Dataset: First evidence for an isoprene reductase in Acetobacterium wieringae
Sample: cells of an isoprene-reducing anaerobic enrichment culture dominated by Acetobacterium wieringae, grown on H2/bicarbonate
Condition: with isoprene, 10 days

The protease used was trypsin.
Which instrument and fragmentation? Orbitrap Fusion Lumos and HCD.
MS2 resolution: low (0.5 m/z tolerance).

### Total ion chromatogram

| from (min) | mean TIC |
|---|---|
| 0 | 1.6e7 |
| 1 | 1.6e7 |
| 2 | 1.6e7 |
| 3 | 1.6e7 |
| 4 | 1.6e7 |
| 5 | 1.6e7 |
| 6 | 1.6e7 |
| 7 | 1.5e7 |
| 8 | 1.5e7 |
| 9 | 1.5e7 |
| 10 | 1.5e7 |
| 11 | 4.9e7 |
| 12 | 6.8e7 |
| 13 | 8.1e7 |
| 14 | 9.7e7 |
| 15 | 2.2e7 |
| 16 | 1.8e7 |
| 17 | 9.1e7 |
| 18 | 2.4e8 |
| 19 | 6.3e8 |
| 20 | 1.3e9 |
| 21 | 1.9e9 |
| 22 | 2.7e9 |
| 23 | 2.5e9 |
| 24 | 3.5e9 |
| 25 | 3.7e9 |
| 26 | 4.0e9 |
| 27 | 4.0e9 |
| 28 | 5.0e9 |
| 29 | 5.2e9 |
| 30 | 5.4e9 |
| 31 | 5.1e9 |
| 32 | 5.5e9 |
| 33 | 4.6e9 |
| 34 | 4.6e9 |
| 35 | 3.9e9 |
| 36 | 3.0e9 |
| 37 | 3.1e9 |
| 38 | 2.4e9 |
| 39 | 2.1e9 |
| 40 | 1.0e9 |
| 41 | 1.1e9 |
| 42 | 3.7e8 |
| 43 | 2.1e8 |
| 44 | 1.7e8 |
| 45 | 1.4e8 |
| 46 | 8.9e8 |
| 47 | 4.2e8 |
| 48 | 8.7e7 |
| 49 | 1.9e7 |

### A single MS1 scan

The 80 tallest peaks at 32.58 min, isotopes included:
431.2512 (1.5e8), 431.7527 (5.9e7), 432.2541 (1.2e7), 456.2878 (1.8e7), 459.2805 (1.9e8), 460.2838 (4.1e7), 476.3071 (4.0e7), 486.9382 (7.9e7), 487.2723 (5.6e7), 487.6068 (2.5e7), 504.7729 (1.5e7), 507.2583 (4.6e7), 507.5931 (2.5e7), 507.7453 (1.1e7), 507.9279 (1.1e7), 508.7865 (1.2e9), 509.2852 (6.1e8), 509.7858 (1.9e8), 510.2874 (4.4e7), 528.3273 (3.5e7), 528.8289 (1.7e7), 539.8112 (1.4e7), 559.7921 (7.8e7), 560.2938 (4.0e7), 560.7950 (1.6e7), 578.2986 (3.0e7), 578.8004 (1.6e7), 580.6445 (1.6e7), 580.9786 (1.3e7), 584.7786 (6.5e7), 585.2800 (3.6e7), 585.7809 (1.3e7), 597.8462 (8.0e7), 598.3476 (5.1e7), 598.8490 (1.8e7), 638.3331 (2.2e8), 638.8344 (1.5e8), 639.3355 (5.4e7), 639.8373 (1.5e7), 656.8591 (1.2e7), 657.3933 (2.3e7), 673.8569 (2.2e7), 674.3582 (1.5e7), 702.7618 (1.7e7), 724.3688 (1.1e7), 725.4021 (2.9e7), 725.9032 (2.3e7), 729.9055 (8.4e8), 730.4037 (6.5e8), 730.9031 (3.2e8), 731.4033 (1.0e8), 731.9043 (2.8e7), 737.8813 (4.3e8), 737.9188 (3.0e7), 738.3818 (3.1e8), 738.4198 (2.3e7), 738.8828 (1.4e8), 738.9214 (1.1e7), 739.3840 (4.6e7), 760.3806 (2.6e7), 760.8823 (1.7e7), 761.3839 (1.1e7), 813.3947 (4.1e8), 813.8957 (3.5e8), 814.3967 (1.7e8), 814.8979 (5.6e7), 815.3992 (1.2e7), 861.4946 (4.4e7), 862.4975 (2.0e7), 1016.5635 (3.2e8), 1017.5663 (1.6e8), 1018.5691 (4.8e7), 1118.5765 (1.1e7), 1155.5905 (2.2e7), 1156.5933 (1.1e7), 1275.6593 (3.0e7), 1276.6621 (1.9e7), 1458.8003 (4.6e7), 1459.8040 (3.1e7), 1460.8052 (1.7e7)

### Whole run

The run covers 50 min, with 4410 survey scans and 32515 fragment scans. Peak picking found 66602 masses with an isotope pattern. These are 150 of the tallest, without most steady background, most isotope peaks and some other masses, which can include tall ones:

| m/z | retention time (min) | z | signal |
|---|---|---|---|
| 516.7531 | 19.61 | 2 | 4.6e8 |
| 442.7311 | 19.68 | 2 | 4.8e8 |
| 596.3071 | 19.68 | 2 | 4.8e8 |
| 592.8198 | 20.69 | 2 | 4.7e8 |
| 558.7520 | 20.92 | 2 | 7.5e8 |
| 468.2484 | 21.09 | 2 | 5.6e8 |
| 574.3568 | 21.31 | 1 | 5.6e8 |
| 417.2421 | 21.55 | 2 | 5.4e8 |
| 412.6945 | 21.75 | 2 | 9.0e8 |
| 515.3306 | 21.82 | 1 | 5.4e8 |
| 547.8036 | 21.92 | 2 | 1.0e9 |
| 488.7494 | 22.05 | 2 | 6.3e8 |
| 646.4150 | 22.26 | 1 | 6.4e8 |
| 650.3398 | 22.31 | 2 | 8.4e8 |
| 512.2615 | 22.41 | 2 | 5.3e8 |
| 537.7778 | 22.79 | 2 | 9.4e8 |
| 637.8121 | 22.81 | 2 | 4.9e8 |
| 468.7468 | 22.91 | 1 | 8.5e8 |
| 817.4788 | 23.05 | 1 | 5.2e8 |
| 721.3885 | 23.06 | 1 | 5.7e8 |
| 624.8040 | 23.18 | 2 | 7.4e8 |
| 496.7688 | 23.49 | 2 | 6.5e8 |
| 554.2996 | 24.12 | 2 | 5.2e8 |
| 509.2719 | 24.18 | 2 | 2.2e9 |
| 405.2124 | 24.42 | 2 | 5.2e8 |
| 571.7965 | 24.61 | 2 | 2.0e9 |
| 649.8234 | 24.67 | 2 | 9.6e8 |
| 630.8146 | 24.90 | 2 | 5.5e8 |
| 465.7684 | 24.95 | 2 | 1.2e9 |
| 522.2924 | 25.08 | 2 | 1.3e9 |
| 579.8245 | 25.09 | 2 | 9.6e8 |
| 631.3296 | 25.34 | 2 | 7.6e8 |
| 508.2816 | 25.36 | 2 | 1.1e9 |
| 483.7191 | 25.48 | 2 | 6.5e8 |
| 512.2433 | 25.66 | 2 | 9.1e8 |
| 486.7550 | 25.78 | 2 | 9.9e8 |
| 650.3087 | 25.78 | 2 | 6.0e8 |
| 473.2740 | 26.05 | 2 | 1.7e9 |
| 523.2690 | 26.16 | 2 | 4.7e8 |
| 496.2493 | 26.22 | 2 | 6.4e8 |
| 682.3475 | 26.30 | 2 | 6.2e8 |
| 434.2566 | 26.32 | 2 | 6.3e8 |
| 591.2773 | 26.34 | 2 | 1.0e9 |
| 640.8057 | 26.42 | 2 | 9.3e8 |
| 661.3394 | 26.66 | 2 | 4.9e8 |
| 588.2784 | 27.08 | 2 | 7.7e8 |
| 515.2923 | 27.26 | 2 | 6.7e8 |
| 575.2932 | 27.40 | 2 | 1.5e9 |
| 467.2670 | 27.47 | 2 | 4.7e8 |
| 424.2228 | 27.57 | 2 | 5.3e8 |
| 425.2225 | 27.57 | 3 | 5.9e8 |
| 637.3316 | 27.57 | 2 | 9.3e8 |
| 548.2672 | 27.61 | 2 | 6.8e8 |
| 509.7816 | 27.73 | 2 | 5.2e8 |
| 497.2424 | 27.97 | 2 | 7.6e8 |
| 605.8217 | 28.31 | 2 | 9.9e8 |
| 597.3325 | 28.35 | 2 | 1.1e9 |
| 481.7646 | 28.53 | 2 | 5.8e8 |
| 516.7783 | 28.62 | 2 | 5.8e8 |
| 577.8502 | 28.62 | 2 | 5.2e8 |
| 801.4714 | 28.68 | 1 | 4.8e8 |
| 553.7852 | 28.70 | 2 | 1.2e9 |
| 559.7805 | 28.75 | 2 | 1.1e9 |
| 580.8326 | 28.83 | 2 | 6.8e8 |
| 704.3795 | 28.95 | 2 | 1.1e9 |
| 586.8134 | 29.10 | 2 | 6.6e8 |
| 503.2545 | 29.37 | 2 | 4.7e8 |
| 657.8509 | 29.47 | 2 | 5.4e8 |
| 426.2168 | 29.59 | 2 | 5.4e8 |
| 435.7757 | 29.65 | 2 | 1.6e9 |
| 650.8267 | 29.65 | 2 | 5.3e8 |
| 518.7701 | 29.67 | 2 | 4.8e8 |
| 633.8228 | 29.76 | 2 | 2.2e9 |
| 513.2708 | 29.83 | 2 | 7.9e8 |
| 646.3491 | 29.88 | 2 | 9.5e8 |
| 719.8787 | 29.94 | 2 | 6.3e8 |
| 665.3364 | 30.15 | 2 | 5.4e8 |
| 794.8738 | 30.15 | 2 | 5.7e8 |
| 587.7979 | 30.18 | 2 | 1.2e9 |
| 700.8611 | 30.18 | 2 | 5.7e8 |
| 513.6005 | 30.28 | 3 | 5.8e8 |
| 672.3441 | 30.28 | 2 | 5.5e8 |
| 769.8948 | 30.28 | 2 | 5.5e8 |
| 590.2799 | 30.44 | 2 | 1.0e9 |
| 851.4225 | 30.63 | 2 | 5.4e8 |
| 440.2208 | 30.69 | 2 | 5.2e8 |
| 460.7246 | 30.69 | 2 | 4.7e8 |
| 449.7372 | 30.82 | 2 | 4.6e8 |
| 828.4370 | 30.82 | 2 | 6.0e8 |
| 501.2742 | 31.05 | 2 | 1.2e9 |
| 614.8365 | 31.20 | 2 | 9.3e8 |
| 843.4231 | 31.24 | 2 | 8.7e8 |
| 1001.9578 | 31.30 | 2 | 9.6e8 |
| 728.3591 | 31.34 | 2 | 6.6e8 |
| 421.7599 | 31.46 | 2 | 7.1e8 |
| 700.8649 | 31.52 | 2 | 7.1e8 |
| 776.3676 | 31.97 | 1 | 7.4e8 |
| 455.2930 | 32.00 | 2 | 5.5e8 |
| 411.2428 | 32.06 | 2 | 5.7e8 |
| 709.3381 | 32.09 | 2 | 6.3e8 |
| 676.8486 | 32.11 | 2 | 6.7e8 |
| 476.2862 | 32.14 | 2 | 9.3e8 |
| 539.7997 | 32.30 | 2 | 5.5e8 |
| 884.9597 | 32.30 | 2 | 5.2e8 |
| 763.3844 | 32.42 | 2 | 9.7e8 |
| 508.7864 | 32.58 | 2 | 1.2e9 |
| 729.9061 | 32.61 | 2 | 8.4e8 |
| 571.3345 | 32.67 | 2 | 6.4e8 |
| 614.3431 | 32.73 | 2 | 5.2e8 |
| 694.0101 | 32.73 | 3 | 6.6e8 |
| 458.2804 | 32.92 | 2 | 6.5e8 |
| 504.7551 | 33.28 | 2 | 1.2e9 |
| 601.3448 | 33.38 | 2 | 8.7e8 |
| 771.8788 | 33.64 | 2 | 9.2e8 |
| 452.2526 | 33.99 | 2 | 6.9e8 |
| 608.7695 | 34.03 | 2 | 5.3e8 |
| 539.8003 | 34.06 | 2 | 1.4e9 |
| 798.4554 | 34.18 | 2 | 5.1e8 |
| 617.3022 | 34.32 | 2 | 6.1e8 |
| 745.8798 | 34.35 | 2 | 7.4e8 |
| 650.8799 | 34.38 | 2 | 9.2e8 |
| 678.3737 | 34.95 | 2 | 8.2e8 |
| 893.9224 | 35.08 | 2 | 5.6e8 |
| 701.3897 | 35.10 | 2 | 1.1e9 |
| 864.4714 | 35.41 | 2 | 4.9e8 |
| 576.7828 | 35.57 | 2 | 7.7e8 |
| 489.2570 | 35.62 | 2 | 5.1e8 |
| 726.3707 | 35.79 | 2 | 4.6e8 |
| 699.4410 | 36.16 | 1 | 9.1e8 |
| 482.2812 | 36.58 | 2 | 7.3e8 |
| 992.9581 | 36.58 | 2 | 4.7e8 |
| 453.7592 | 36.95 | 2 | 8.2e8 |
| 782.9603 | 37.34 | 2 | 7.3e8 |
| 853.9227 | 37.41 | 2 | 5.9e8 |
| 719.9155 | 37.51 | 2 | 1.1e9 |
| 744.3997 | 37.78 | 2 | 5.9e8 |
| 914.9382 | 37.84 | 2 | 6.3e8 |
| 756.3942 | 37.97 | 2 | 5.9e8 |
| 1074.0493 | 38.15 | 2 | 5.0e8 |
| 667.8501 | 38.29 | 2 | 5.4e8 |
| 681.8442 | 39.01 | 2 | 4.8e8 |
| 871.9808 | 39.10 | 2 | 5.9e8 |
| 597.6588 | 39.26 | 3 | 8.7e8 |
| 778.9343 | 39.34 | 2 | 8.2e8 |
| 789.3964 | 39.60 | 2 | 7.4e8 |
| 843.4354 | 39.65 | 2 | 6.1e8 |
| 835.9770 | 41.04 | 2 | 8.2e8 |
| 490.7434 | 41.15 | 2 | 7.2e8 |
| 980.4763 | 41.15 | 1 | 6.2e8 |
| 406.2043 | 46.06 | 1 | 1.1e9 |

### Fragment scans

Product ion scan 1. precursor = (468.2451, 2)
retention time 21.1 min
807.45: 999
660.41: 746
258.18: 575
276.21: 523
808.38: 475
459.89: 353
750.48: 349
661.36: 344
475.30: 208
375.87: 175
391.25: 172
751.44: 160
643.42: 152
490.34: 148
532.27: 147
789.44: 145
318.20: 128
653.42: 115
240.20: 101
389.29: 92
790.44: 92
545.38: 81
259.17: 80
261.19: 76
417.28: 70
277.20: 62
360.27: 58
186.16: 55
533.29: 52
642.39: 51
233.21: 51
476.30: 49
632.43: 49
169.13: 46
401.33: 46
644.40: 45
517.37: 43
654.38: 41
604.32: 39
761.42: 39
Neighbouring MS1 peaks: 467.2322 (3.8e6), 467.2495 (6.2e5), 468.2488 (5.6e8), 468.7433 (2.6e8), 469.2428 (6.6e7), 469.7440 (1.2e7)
Leading candidate: KGPYVDEK (confident, 99%)
Identified fragments: {"276.21": "y2", "391.25": "y3", "490.34": "y4", "653.42": "y5", "750.48": "y6", "375.87": "y6++", "807.45": "y7", "186.16": "b2", "545.38": "b5", "660.41": "b6", "789.44": "b7", "258.18": "y2-H2O", "318.20": "y5-H2O++", "169.13": "b2-NH3", "642.39": "b6-H2O", "643.42": "b6-NH3", "517.37": "a5", "632.43": "a6", "761.42": "a7", "644.40": "b6-NH3 iso1", "654.38": "y5 iso1", "661.36": "b6 iso1", "751.44": "y6 iso1", "808.38": "y7 iso1"}

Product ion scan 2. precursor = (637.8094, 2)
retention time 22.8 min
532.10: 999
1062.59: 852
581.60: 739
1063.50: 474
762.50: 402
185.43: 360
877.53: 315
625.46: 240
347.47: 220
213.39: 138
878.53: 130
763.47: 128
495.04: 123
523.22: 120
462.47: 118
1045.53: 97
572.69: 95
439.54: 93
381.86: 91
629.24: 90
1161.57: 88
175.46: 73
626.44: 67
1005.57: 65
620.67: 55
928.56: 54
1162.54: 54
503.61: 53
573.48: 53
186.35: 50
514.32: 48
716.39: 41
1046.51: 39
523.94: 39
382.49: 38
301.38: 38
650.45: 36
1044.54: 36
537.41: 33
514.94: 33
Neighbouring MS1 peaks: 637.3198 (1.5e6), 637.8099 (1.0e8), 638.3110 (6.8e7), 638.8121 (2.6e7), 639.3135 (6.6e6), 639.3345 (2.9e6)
Leading candidate: IVGQDHYDTAR (confident, 99%)
Identified fragments: {"175.46": "y1", "347.47": "y3", "462.47": "y4", "625.46": "y5", "762.50": "y6", "381.86": "y6++", "877.53": "y7", "439.54": "y7++", "1005.57": "y8", "503.61": "y8++", "1062.59": "y9", "532.10": "y9++", "1161.57": "y10", "581.60": "y10++", "213.39": "b2", "650.45": "b6", "928.56": "b8", "1044.54": "y9-H2O", "1045.53": "y9-NH3", "572.69": "y10-H2O++", "185.43": "a2", "629.24": "prec-H2O++", "626.44": "y5 iso1", "763.47": "y6 iso1", "878.53": "y7 iso1", "1046.51": "y9-NH3 iso1", "1063.50": "y9 iso1", "1162.54": "y10 iso1"}

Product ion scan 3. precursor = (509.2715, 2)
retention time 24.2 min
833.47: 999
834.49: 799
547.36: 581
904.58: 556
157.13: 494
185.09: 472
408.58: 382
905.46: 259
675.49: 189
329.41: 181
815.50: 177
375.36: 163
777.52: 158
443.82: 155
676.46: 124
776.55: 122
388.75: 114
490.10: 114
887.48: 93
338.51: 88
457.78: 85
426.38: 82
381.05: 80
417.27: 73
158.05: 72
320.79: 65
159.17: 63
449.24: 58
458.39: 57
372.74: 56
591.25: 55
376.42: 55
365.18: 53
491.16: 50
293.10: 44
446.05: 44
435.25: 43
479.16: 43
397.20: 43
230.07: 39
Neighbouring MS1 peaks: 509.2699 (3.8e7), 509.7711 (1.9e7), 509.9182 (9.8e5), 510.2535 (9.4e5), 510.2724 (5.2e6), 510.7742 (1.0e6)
Leading candidate: LAGTQGDSLR (confident, 99%)
Identified fragments: {"375.36": "y3", "490.10": "y4", "547.36": "y5", "675.49": "y6", "338.51": "y6++", "776.55": "y7", "388.75": "y7++", "833.47": "y8", "417.27": "y8++", "904.58": "y9", "185.09": "b2", "329.41": "y6-H2O++", "887.48": "y9-NH3", "443.82": "y9-H2O++", "157.13": "a2", "815.50": "y8-H2O or a9", "376.42": "y3 iso1", "491.16": "y4 iso1", "905.46": "y9 iso1"}

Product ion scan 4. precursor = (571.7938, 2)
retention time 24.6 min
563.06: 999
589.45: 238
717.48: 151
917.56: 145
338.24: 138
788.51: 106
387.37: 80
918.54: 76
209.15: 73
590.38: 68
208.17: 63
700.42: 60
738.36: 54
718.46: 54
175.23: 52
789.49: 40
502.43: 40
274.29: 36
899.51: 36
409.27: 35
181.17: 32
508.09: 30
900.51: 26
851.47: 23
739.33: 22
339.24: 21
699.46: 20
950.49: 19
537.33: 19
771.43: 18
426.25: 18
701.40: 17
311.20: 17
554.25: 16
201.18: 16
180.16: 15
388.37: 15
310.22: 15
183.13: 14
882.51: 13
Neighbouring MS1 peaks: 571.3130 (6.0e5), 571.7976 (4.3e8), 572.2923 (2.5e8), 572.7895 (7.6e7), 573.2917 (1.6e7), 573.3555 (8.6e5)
Leading candidate: QPEAQSDIVR (confident, 99%)
Identified fragments: {"175.23": "y1", "274.29": "y2", "387.37": "y3", "502.43": "y4", "589.45": "y5", "717.48": "y6", "788.51": "y7", "917.56": "y8", "508.09": "y9++", "426.25": "b4", "699.46": "y6-H2O", "700.42": "y6-NH3", "899.51": "y8-H2O", "208.17": "b2-H2O", "209.15": "b2-NH3", "338.24": "b3-NH3", "409.27": "b4-NH3", "537.33": "b5-NH3", "738.36": "b7-H2O", "851.47": "b8-H2O", "563.06": "prec-H2O++", "388.37": "y3 iso1", "590.38": "y5 iso1", "701.40": "y6-NH3 iso1", "718.46": "y6 iso1", "789.49": "y7 iso1", "918.54": "y8 iso1"}

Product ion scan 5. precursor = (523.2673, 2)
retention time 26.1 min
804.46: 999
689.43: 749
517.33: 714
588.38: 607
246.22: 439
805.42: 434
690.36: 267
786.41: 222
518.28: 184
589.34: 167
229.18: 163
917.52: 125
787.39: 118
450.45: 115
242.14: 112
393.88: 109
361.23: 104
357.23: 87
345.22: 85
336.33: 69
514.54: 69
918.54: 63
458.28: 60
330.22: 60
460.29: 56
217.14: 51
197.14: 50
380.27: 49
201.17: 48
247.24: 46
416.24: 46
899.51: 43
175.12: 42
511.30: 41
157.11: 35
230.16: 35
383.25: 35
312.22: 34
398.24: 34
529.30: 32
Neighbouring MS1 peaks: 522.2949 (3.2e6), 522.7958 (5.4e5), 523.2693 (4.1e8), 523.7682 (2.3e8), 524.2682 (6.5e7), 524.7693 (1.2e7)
Leading candidate: GALDTAGVDAR (confident, 99%)
Identified fragments: {"175.12": "y1", "246.22": "y2", "361.23": "y3", "460.29": "y4", "517.33": "y5", "588.38": "y6", "689.43": "y7", "345.22": "y7++", "804.46": "y8", "917.52": "y9", "242.14": "b3", "357.23": "b4", "458.28": "b5", "529.30": "b6", "157.11": "y1-H2O", "229.18": "y2-NH3", "786.41": "y8-H2O", "393.88": "y8-H2O++", "899.51": "y9-H2O", "450.45": "y9-H2O++", "511.30": "b6-H2O", "514.54": "prec-H2O++", "518.28": "y5 iso1", "589.34": "y6 iso1", "690.36": "y7 iso1", "805.42": "y8 iso1", "918.54": "y9 iso1"}

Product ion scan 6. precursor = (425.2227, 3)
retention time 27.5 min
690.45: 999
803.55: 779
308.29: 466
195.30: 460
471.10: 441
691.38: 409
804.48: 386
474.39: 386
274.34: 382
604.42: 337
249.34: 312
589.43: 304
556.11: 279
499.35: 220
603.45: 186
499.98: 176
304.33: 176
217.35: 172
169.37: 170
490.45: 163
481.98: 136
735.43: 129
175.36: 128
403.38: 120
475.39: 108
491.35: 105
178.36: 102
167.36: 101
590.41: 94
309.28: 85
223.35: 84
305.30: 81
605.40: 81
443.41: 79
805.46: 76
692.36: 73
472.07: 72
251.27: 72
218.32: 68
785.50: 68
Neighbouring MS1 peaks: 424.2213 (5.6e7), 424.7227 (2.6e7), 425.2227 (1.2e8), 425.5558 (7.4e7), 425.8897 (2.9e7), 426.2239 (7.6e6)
Leading candidate: YLGHITDAEVR (confident, 99%)
Identified fragments: {"175.36": "y1", "274.34": "y2", "403.38": "y3", "474.39": "y4", "589.43": "y5", "690.45": "y6", "803.55": "y7", "471.10": "y8++", "499.35": "y9++", "556.11": "y10++", "785.50": "y7-H2O", "490.45": "y9-H2O++", "249.34": "a2", "443.41": "a4", "475.39": "y4 iso1", "590.41": "y5 iso1", "691.38": "y6 iso1", "804.48": "y7 iso1"}

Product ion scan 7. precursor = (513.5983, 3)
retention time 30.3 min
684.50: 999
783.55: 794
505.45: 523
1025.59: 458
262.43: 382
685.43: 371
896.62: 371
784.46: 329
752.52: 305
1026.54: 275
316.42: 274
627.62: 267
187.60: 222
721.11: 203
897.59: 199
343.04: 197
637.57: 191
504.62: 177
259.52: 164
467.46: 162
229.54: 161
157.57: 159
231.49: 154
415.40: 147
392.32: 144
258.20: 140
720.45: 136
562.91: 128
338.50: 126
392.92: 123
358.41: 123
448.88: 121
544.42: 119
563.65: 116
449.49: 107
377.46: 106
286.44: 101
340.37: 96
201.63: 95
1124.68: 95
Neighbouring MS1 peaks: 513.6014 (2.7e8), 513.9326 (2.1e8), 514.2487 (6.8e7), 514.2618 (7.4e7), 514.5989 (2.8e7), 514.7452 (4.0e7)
Leading candidate: VGEEVEIVGIHDSR (confident, 99%)
Identified fragments: {"262.43": "y2", "377.46": "y3", "684.50": "y6", "783.55": "y7", "392.32": "y7++", "896.62": "y8", "448.88": "y8++", "1124.68": "y10", "562.91": "y10++", "720.45": "y13++", "286.44": "b3", "415.40": "b4", "504.62": "b10-H2O++ or y9-H2O++", "627.62": "y11++ or y5", "1025.59": "y9 or b10", "685.43": "y6 iso1", "784.46": "y7 iso1", "897.59": "y8 iso1"}

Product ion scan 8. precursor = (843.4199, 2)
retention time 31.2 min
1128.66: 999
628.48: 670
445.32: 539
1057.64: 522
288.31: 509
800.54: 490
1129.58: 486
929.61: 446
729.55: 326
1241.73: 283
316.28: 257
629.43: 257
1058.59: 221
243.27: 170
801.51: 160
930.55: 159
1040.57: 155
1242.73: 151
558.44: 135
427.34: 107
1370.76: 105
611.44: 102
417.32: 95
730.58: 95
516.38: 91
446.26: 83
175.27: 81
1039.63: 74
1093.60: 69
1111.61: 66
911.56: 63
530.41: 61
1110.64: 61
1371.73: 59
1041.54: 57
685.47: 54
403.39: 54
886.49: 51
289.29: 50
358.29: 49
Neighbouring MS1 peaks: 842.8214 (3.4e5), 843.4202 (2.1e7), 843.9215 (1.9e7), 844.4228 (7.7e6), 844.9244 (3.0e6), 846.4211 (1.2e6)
Leading candidate: SDIEIAQEATPQDIR (confident, 99%)
Identified fragments: {"175.27": "y1", "288.31": "y2", "403.39": "y3", "628.48": "y5", "729.55": "y6", "800.54": "y7", "929.61": "y8", "1057.64": "y9", "1128.66": "y10", "1241.73": "y11", "1370.76": "y12", "316.28": "b3", "445.32": "b4", "558.44": "b5", "629.43": "b6", "886.49": "b8", "911.56": "y8-H2O", "1039.63": "y9-H2O", "1110.64": "y10-H2O", "1111.61": "y10-NH3", "427.34": "b4-H2O", "417.32": "a4", "530.41": "a5", "611.44": "b6-H2O or y5-NH3", "1040.57": "b10-H2O or y9-NH3", "446.26": "b4 iso1", "730.58": "y6 iso1", "801.51": "y7 iso1", "930.55": "y8 iso1", "1129.58": "y10 iso1", "1242.73": "y11 iso1", "1371.73": "y12 iso1"}

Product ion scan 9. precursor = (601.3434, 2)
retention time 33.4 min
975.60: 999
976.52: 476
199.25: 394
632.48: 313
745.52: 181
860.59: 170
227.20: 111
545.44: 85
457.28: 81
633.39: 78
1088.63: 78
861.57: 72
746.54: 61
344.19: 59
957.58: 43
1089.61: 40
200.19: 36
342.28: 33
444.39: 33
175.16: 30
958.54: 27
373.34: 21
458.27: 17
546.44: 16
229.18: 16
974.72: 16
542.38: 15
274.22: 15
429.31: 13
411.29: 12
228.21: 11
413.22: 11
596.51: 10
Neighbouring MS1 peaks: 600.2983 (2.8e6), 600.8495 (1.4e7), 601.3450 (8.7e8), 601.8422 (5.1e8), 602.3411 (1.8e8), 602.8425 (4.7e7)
Leading candidate: LIDDLSTAVVR (confident, 99%)
Identified fragments: {"175.16": "y1", "274.22": "y2", "373.34": "y3", "444.39": "y4", "545.44": "y5", "632.48": "y6", "745.52": "y7", "860.59": "y8", "975.60": "y9", "1088.63": "y10", "227.20": "b2", "342.28": "b3", "457.28": "b4", "957.58": "y9-H2O", "199.25": "a2", "458.27": "b4 iso1", "546.44": "y5 iso1", "633.39": "y6 iso1", "746.54": "y7 iso1", "861.57": "y8 iso1", "976.52": "y9 iso1", "1089.61": "y10 iso1"}

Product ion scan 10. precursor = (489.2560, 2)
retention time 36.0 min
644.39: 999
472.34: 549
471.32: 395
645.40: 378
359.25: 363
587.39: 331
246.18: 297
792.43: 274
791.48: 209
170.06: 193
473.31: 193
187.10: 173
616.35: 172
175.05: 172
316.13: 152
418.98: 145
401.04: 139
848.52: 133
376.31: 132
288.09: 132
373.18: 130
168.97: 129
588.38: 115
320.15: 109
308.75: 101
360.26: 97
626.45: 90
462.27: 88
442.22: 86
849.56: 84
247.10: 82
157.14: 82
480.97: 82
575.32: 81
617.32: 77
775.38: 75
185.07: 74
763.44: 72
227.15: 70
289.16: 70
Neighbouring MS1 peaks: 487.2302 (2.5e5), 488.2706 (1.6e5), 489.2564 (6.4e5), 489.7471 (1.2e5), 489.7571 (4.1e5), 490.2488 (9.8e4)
Leading candidate: EGFGDLLAR (confident, 99%)
Identified fragments: {"175.05": "y1", "246.18": "y2", "359.25": "y3", "472.34": "y4", "587.39": "y5", "644.39": "y6", "791.48": "y7", "848.52": "y8", "187.10": "b2", "157.14": "y1-H2O", "316.13": "b3-H2O", "373.18": "b4-H2O", "775.38": "a8", "360.26": "y3 iso1", "473.31": "y4 iso1", "588.38": "y5 iso1", "645.40": "y6 iso1", "849.56": "y8 iso1"}

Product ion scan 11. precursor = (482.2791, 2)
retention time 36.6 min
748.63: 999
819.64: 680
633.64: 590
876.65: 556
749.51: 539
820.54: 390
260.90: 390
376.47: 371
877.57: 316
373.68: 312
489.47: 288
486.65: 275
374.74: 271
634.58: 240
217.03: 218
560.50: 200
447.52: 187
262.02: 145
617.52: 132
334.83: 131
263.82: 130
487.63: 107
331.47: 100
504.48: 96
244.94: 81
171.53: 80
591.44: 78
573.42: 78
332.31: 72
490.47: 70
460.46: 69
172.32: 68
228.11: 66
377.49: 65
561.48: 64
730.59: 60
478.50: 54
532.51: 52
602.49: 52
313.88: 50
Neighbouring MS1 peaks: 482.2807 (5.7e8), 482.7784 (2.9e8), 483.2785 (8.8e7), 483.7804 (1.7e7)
Leading candidate: SGADFLLIK (confident, 99%)
Identified fragments: {"373.68": "y3", "486.65": "y4", "633.64": "y5", "748.63": "y6", "819.64": "y7", "876.65": "y8", "331.47": "b4", "478.50": "b5", "591.44": "b6", "730.59": "y6-H2O", "460.46": "b5-H2O", "573.42": "b6-H2O", "487.63": "y4 iso1", "634.58": "y5 iso1", "749.51": "y6 iso1", "820.54": "y7 iso1", "877.57": "y8 iso1"}

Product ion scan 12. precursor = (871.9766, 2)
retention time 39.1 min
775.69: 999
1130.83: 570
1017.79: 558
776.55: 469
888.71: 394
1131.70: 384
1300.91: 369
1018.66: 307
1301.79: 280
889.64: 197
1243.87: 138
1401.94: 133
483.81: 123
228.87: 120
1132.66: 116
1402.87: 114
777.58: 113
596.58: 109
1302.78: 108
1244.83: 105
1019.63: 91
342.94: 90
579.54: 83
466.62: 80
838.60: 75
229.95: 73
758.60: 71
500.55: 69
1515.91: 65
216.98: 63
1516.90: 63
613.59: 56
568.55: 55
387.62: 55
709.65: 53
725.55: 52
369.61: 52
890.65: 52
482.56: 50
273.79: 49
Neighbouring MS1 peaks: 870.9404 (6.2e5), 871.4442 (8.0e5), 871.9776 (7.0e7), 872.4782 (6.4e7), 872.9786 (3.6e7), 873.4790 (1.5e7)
Leading candidate: INNTGLLEIPMGTTLR (confident, 99%)
Identified fragments: {"775.69": "y7", "888.71": "y8", "1017.79": "y9", "1130.83": "y10", "1243.87": "y11", "1300.91": "y12", "1401.94": "y13", "1515.91": "y14", "613.59": "b6", "482.56": "b5-H2O", "596.58": "b6-NH3", "709.65": "b7-NH3", "838.60": "b8-NH3", "776.55": "y7 iso1", "889.64": "y8 iso1", "1018.66": "y9 iso1", "1131.70": "y10 iso1", "1244.83": "y11 iso1", "1301.79": "y12 iso1", "1402.87": "y13 iso1", "1516.90": "y14 iso1"}

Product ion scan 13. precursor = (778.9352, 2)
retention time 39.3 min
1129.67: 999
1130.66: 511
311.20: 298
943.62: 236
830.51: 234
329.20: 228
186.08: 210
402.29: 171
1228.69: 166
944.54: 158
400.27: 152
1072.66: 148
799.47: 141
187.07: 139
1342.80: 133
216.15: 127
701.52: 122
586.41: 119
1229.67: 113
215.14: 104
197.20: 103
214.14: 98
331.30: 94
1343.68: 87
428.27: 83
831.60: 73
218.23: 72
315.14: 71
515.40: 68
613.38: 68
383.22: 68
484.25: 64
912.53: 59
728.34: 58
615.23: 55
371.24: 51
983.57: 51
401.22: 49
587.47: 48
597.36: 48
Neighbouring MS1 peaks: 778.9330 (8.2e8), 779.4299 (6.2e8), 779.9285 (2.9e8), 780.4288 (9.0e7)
Leading candidate: ITNVGELEDALALAK (fairly confident, 90%)
Identified fragments: {"218.23": "y2", "331.30": "y3", "402.29": "y4", "515.40": "y5", "586.41": "y6", "701.52": "y7", "830.51": "y8", "943.62": "y9", "1072.66": "y10", "1129.67": "y11", "1228.69": "y12", "615.23": "y12++", "1342.80": "y13", "215.14": "b2", "329.20": "b3", "428.27": "b4", "197.20": "b2-H2O", "311.20": "b3-H2O", "597.36": "b6-NH3", "400.27": "a4", "587.47": "y6 iso1", "831.60": "y8 iso1", "944.54": "y9 iso1", "1130.66": "y11 iso1", "1229.67": "y12 iso1", "1343.68": "y13 iso1"}

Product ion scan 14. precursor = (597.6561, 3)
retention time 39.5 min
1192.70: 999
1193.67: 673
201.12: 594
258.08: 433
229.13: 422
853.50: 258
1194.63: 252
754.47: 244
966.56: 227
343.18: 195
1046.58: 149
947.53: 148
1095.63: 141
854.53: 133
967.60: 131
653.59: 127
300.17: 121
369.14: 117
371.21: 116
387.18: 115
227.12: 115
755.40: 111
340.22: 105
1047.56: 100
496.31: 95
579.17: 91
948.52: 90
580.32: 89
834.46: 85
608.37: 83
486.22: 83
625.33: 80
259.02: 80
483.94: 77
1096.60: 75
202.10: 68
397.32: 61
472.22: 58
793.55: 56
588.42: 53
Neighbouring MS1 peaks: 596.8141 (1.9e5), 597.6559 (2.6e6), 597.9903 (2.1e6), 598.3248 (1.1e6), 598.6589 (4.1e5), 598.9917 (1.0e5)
Leading candidate: VEAADIPELVEEHLVK (confident, 99%)
Identified fragments: {"496.31": "y4", "625.33": "y5", "754.47": "y6", "853.50": "y7", "966.56": "y8", "483.94": "y8++", "1095.63": "y9", "1192.70": "y10", "653.59": "y11++", "229.13": "b2", "300.17": "b3", "371.21": "b4", "486.22": "b5", "608.37": "y5-NH3", "201.12": "a2", "343.18": "a4", "755.40": "y6 iso1", "854.53": "y7 iso1", "967.60": "y8 iso1", "1096.60": "y9 iso1", "1193.67": "y10 iso1"}

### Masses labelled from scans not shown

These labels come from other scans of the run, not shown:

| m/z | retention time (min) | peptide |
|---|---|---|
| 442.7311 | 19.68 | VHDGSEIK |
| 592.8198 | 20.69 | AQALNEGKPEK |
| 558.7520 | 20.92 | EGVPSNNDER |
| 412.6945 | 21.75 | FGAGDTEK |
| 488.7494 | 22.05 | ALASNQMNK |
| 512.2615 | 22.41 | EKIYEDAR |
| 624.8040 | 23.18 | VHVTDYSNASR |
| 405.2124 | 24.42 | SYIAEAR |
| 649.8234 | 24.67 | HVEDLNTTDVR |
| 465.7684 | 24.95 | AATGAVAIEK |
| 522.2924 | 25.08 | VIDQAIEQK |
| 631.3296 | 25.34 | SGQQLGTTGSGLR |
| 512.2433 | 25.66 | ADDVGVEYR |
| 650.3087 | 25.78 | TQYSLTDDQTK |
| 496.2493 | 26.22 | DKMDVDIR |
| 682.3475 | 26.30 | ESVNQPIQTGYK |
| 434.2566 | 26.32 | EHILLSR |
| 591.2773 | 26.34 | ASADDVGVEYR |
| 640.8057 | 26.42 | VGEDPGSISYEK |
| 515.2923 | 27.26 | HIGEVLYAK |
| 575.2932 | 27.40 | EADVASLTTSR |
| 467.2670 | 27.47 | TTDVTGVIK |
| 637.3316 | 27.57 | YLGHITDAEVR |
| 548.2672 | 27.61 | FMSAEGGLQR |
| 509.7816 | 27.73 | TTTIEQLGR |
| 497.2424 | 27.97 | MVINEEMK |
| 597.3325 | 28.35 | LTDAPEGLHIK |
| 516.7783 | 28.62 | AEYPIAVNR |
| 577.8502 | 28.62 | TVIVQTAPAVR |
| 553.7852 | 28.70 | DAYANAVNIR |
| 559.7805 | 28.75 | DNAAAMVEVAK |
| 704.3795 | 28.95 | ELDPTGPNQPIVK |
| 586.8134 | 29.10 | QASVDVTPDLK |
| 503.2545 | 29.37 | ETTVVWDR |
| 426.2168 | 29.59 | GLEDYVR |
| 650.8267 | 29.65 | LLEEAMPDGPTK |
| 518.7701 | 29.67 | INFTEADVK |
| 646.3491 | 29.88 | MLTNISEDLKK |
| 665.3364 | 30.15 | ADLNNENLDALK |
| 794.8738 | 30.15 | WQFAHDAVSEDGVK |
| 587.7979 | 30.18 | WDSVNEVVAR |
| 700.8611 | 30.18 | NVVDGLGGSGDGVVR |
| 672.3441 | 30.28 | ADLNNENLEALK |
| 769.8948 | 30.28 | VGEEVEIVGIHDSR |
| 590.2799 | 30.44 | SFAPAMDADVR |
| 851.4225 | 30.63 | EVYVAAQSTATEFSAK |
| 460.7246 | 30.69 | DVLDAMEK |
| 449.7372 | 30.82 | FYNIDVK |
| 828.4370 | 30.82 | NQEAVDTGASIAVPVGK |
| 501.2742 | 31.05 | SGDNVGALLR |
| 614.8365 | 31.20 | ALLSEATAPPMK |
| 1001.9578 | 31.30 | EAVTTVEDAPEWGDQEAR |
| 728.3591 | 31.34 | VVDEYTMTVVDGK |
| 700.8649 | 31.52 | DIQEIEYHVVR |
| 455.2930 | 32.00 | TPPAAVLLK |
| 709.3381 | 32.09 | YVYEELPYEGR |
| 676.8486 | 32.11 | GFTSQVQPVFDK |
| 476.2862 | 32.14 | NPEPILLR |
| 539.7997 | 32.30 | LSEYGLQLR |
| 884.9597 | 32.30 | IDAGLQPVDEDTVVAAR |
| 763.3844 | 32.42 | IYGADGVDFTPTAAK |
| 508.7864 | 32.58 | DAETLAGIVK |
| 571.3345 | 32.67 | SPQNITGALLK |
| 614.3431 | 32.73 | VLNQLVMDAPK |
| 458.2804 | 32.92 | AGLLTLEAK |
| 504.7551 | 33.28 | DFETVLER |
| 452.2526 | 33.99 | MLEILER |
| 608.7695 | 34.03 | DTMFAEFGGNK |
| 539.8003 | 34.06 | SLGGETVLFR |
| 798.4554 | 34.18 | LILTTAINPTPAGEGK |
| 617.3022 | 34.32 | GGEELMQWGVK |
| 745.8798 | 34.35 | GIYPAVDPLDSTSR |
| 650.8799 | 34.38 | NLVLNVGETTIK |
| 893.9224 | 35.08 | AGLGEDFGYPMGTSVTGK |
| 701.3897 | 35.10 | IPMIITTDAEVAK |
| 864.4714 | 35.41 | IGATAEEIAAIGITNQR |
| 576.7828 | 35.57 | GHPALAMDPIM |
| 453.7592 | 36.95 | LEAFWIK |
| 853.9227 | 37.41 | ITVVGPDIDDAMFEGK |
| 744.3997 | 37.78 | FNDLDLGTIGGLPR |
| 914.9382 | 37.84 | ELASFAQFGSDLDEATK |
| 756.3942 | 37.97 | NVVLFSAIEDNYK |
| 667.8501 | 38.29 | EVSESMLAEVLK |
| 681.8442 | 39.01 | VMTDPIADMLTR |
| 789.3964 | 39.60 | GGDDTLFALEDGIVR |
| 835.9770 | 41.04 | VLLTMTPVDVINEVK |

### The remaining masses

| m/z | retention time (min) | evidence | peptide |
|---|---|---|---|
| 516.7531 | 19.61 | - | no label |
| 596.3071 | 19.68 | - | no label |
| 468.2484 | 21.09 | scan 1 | KGPYVDEK |
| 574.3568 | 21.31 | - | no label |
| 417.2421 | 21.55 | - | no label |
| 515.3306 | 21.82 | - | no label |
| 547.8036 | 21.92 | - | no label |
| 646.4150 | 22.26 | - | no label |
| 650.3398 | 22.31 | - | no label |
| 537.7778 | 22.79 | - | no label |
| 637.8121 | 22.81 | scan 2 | IVGQDHYDTAR |
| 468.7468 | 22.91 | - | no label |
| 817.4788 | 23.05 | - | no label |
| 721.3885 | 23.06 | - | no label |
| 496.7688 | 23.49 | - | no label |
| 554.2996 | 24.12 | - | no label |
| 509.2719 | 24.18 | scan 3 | LAGTQGDSLR |
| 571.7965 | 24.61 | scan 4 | QPEAQSDIVR |
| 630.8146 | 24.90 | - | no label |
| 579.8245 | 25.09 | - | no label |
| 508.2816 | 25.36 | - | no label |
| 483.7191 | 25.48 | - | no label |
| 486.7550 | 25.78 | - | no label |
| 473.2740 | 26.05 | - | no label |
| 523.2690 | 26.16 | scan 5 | GALDTAGVDAR |
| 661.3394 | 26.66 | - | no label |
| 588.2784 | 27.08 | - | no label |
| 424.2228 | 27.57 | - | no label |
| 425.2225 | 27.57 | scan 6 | YLGHITDAEVR |
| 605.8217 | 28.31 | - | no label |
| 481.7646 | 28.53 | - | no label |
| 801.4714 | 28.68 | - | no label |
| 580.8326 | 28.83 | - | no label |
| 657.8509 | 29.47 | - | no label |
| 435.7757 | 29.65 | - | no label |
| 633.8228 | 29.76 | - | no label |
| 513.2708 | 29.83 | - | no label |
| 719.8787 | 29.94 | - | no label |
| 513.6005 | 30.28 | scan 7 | VGEEVEIVGIHDSR |
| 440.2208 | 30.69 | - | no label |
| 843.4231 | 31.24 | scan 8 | SDIEIAQEATPQDIR |
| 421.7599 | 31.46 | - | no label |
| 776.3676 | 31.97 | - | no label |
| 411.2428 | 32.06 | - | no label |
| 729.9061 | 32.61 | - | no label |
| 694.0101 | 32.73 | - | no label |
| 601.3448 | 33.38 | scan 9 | LIDDLSTAVVR |
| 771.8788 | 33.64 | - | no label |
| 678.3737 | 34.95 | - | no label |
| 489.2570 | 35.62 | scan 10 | EGFGDLLAR |
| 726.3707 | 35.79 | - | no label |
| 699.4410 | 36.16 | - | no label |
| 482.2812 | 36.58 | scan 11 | SGADFLLIK |
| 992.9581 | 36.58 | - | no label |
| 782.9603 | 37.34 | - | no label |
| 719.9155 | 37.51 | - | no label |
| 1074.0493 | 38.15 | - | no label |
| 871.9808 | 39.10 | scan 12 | INNTGLLEIPMGTTLR |
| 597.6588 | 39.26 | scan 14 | VEAADIPELVEEHLVK |
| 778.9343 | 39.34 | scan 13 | ITNVGELEDALALAK |
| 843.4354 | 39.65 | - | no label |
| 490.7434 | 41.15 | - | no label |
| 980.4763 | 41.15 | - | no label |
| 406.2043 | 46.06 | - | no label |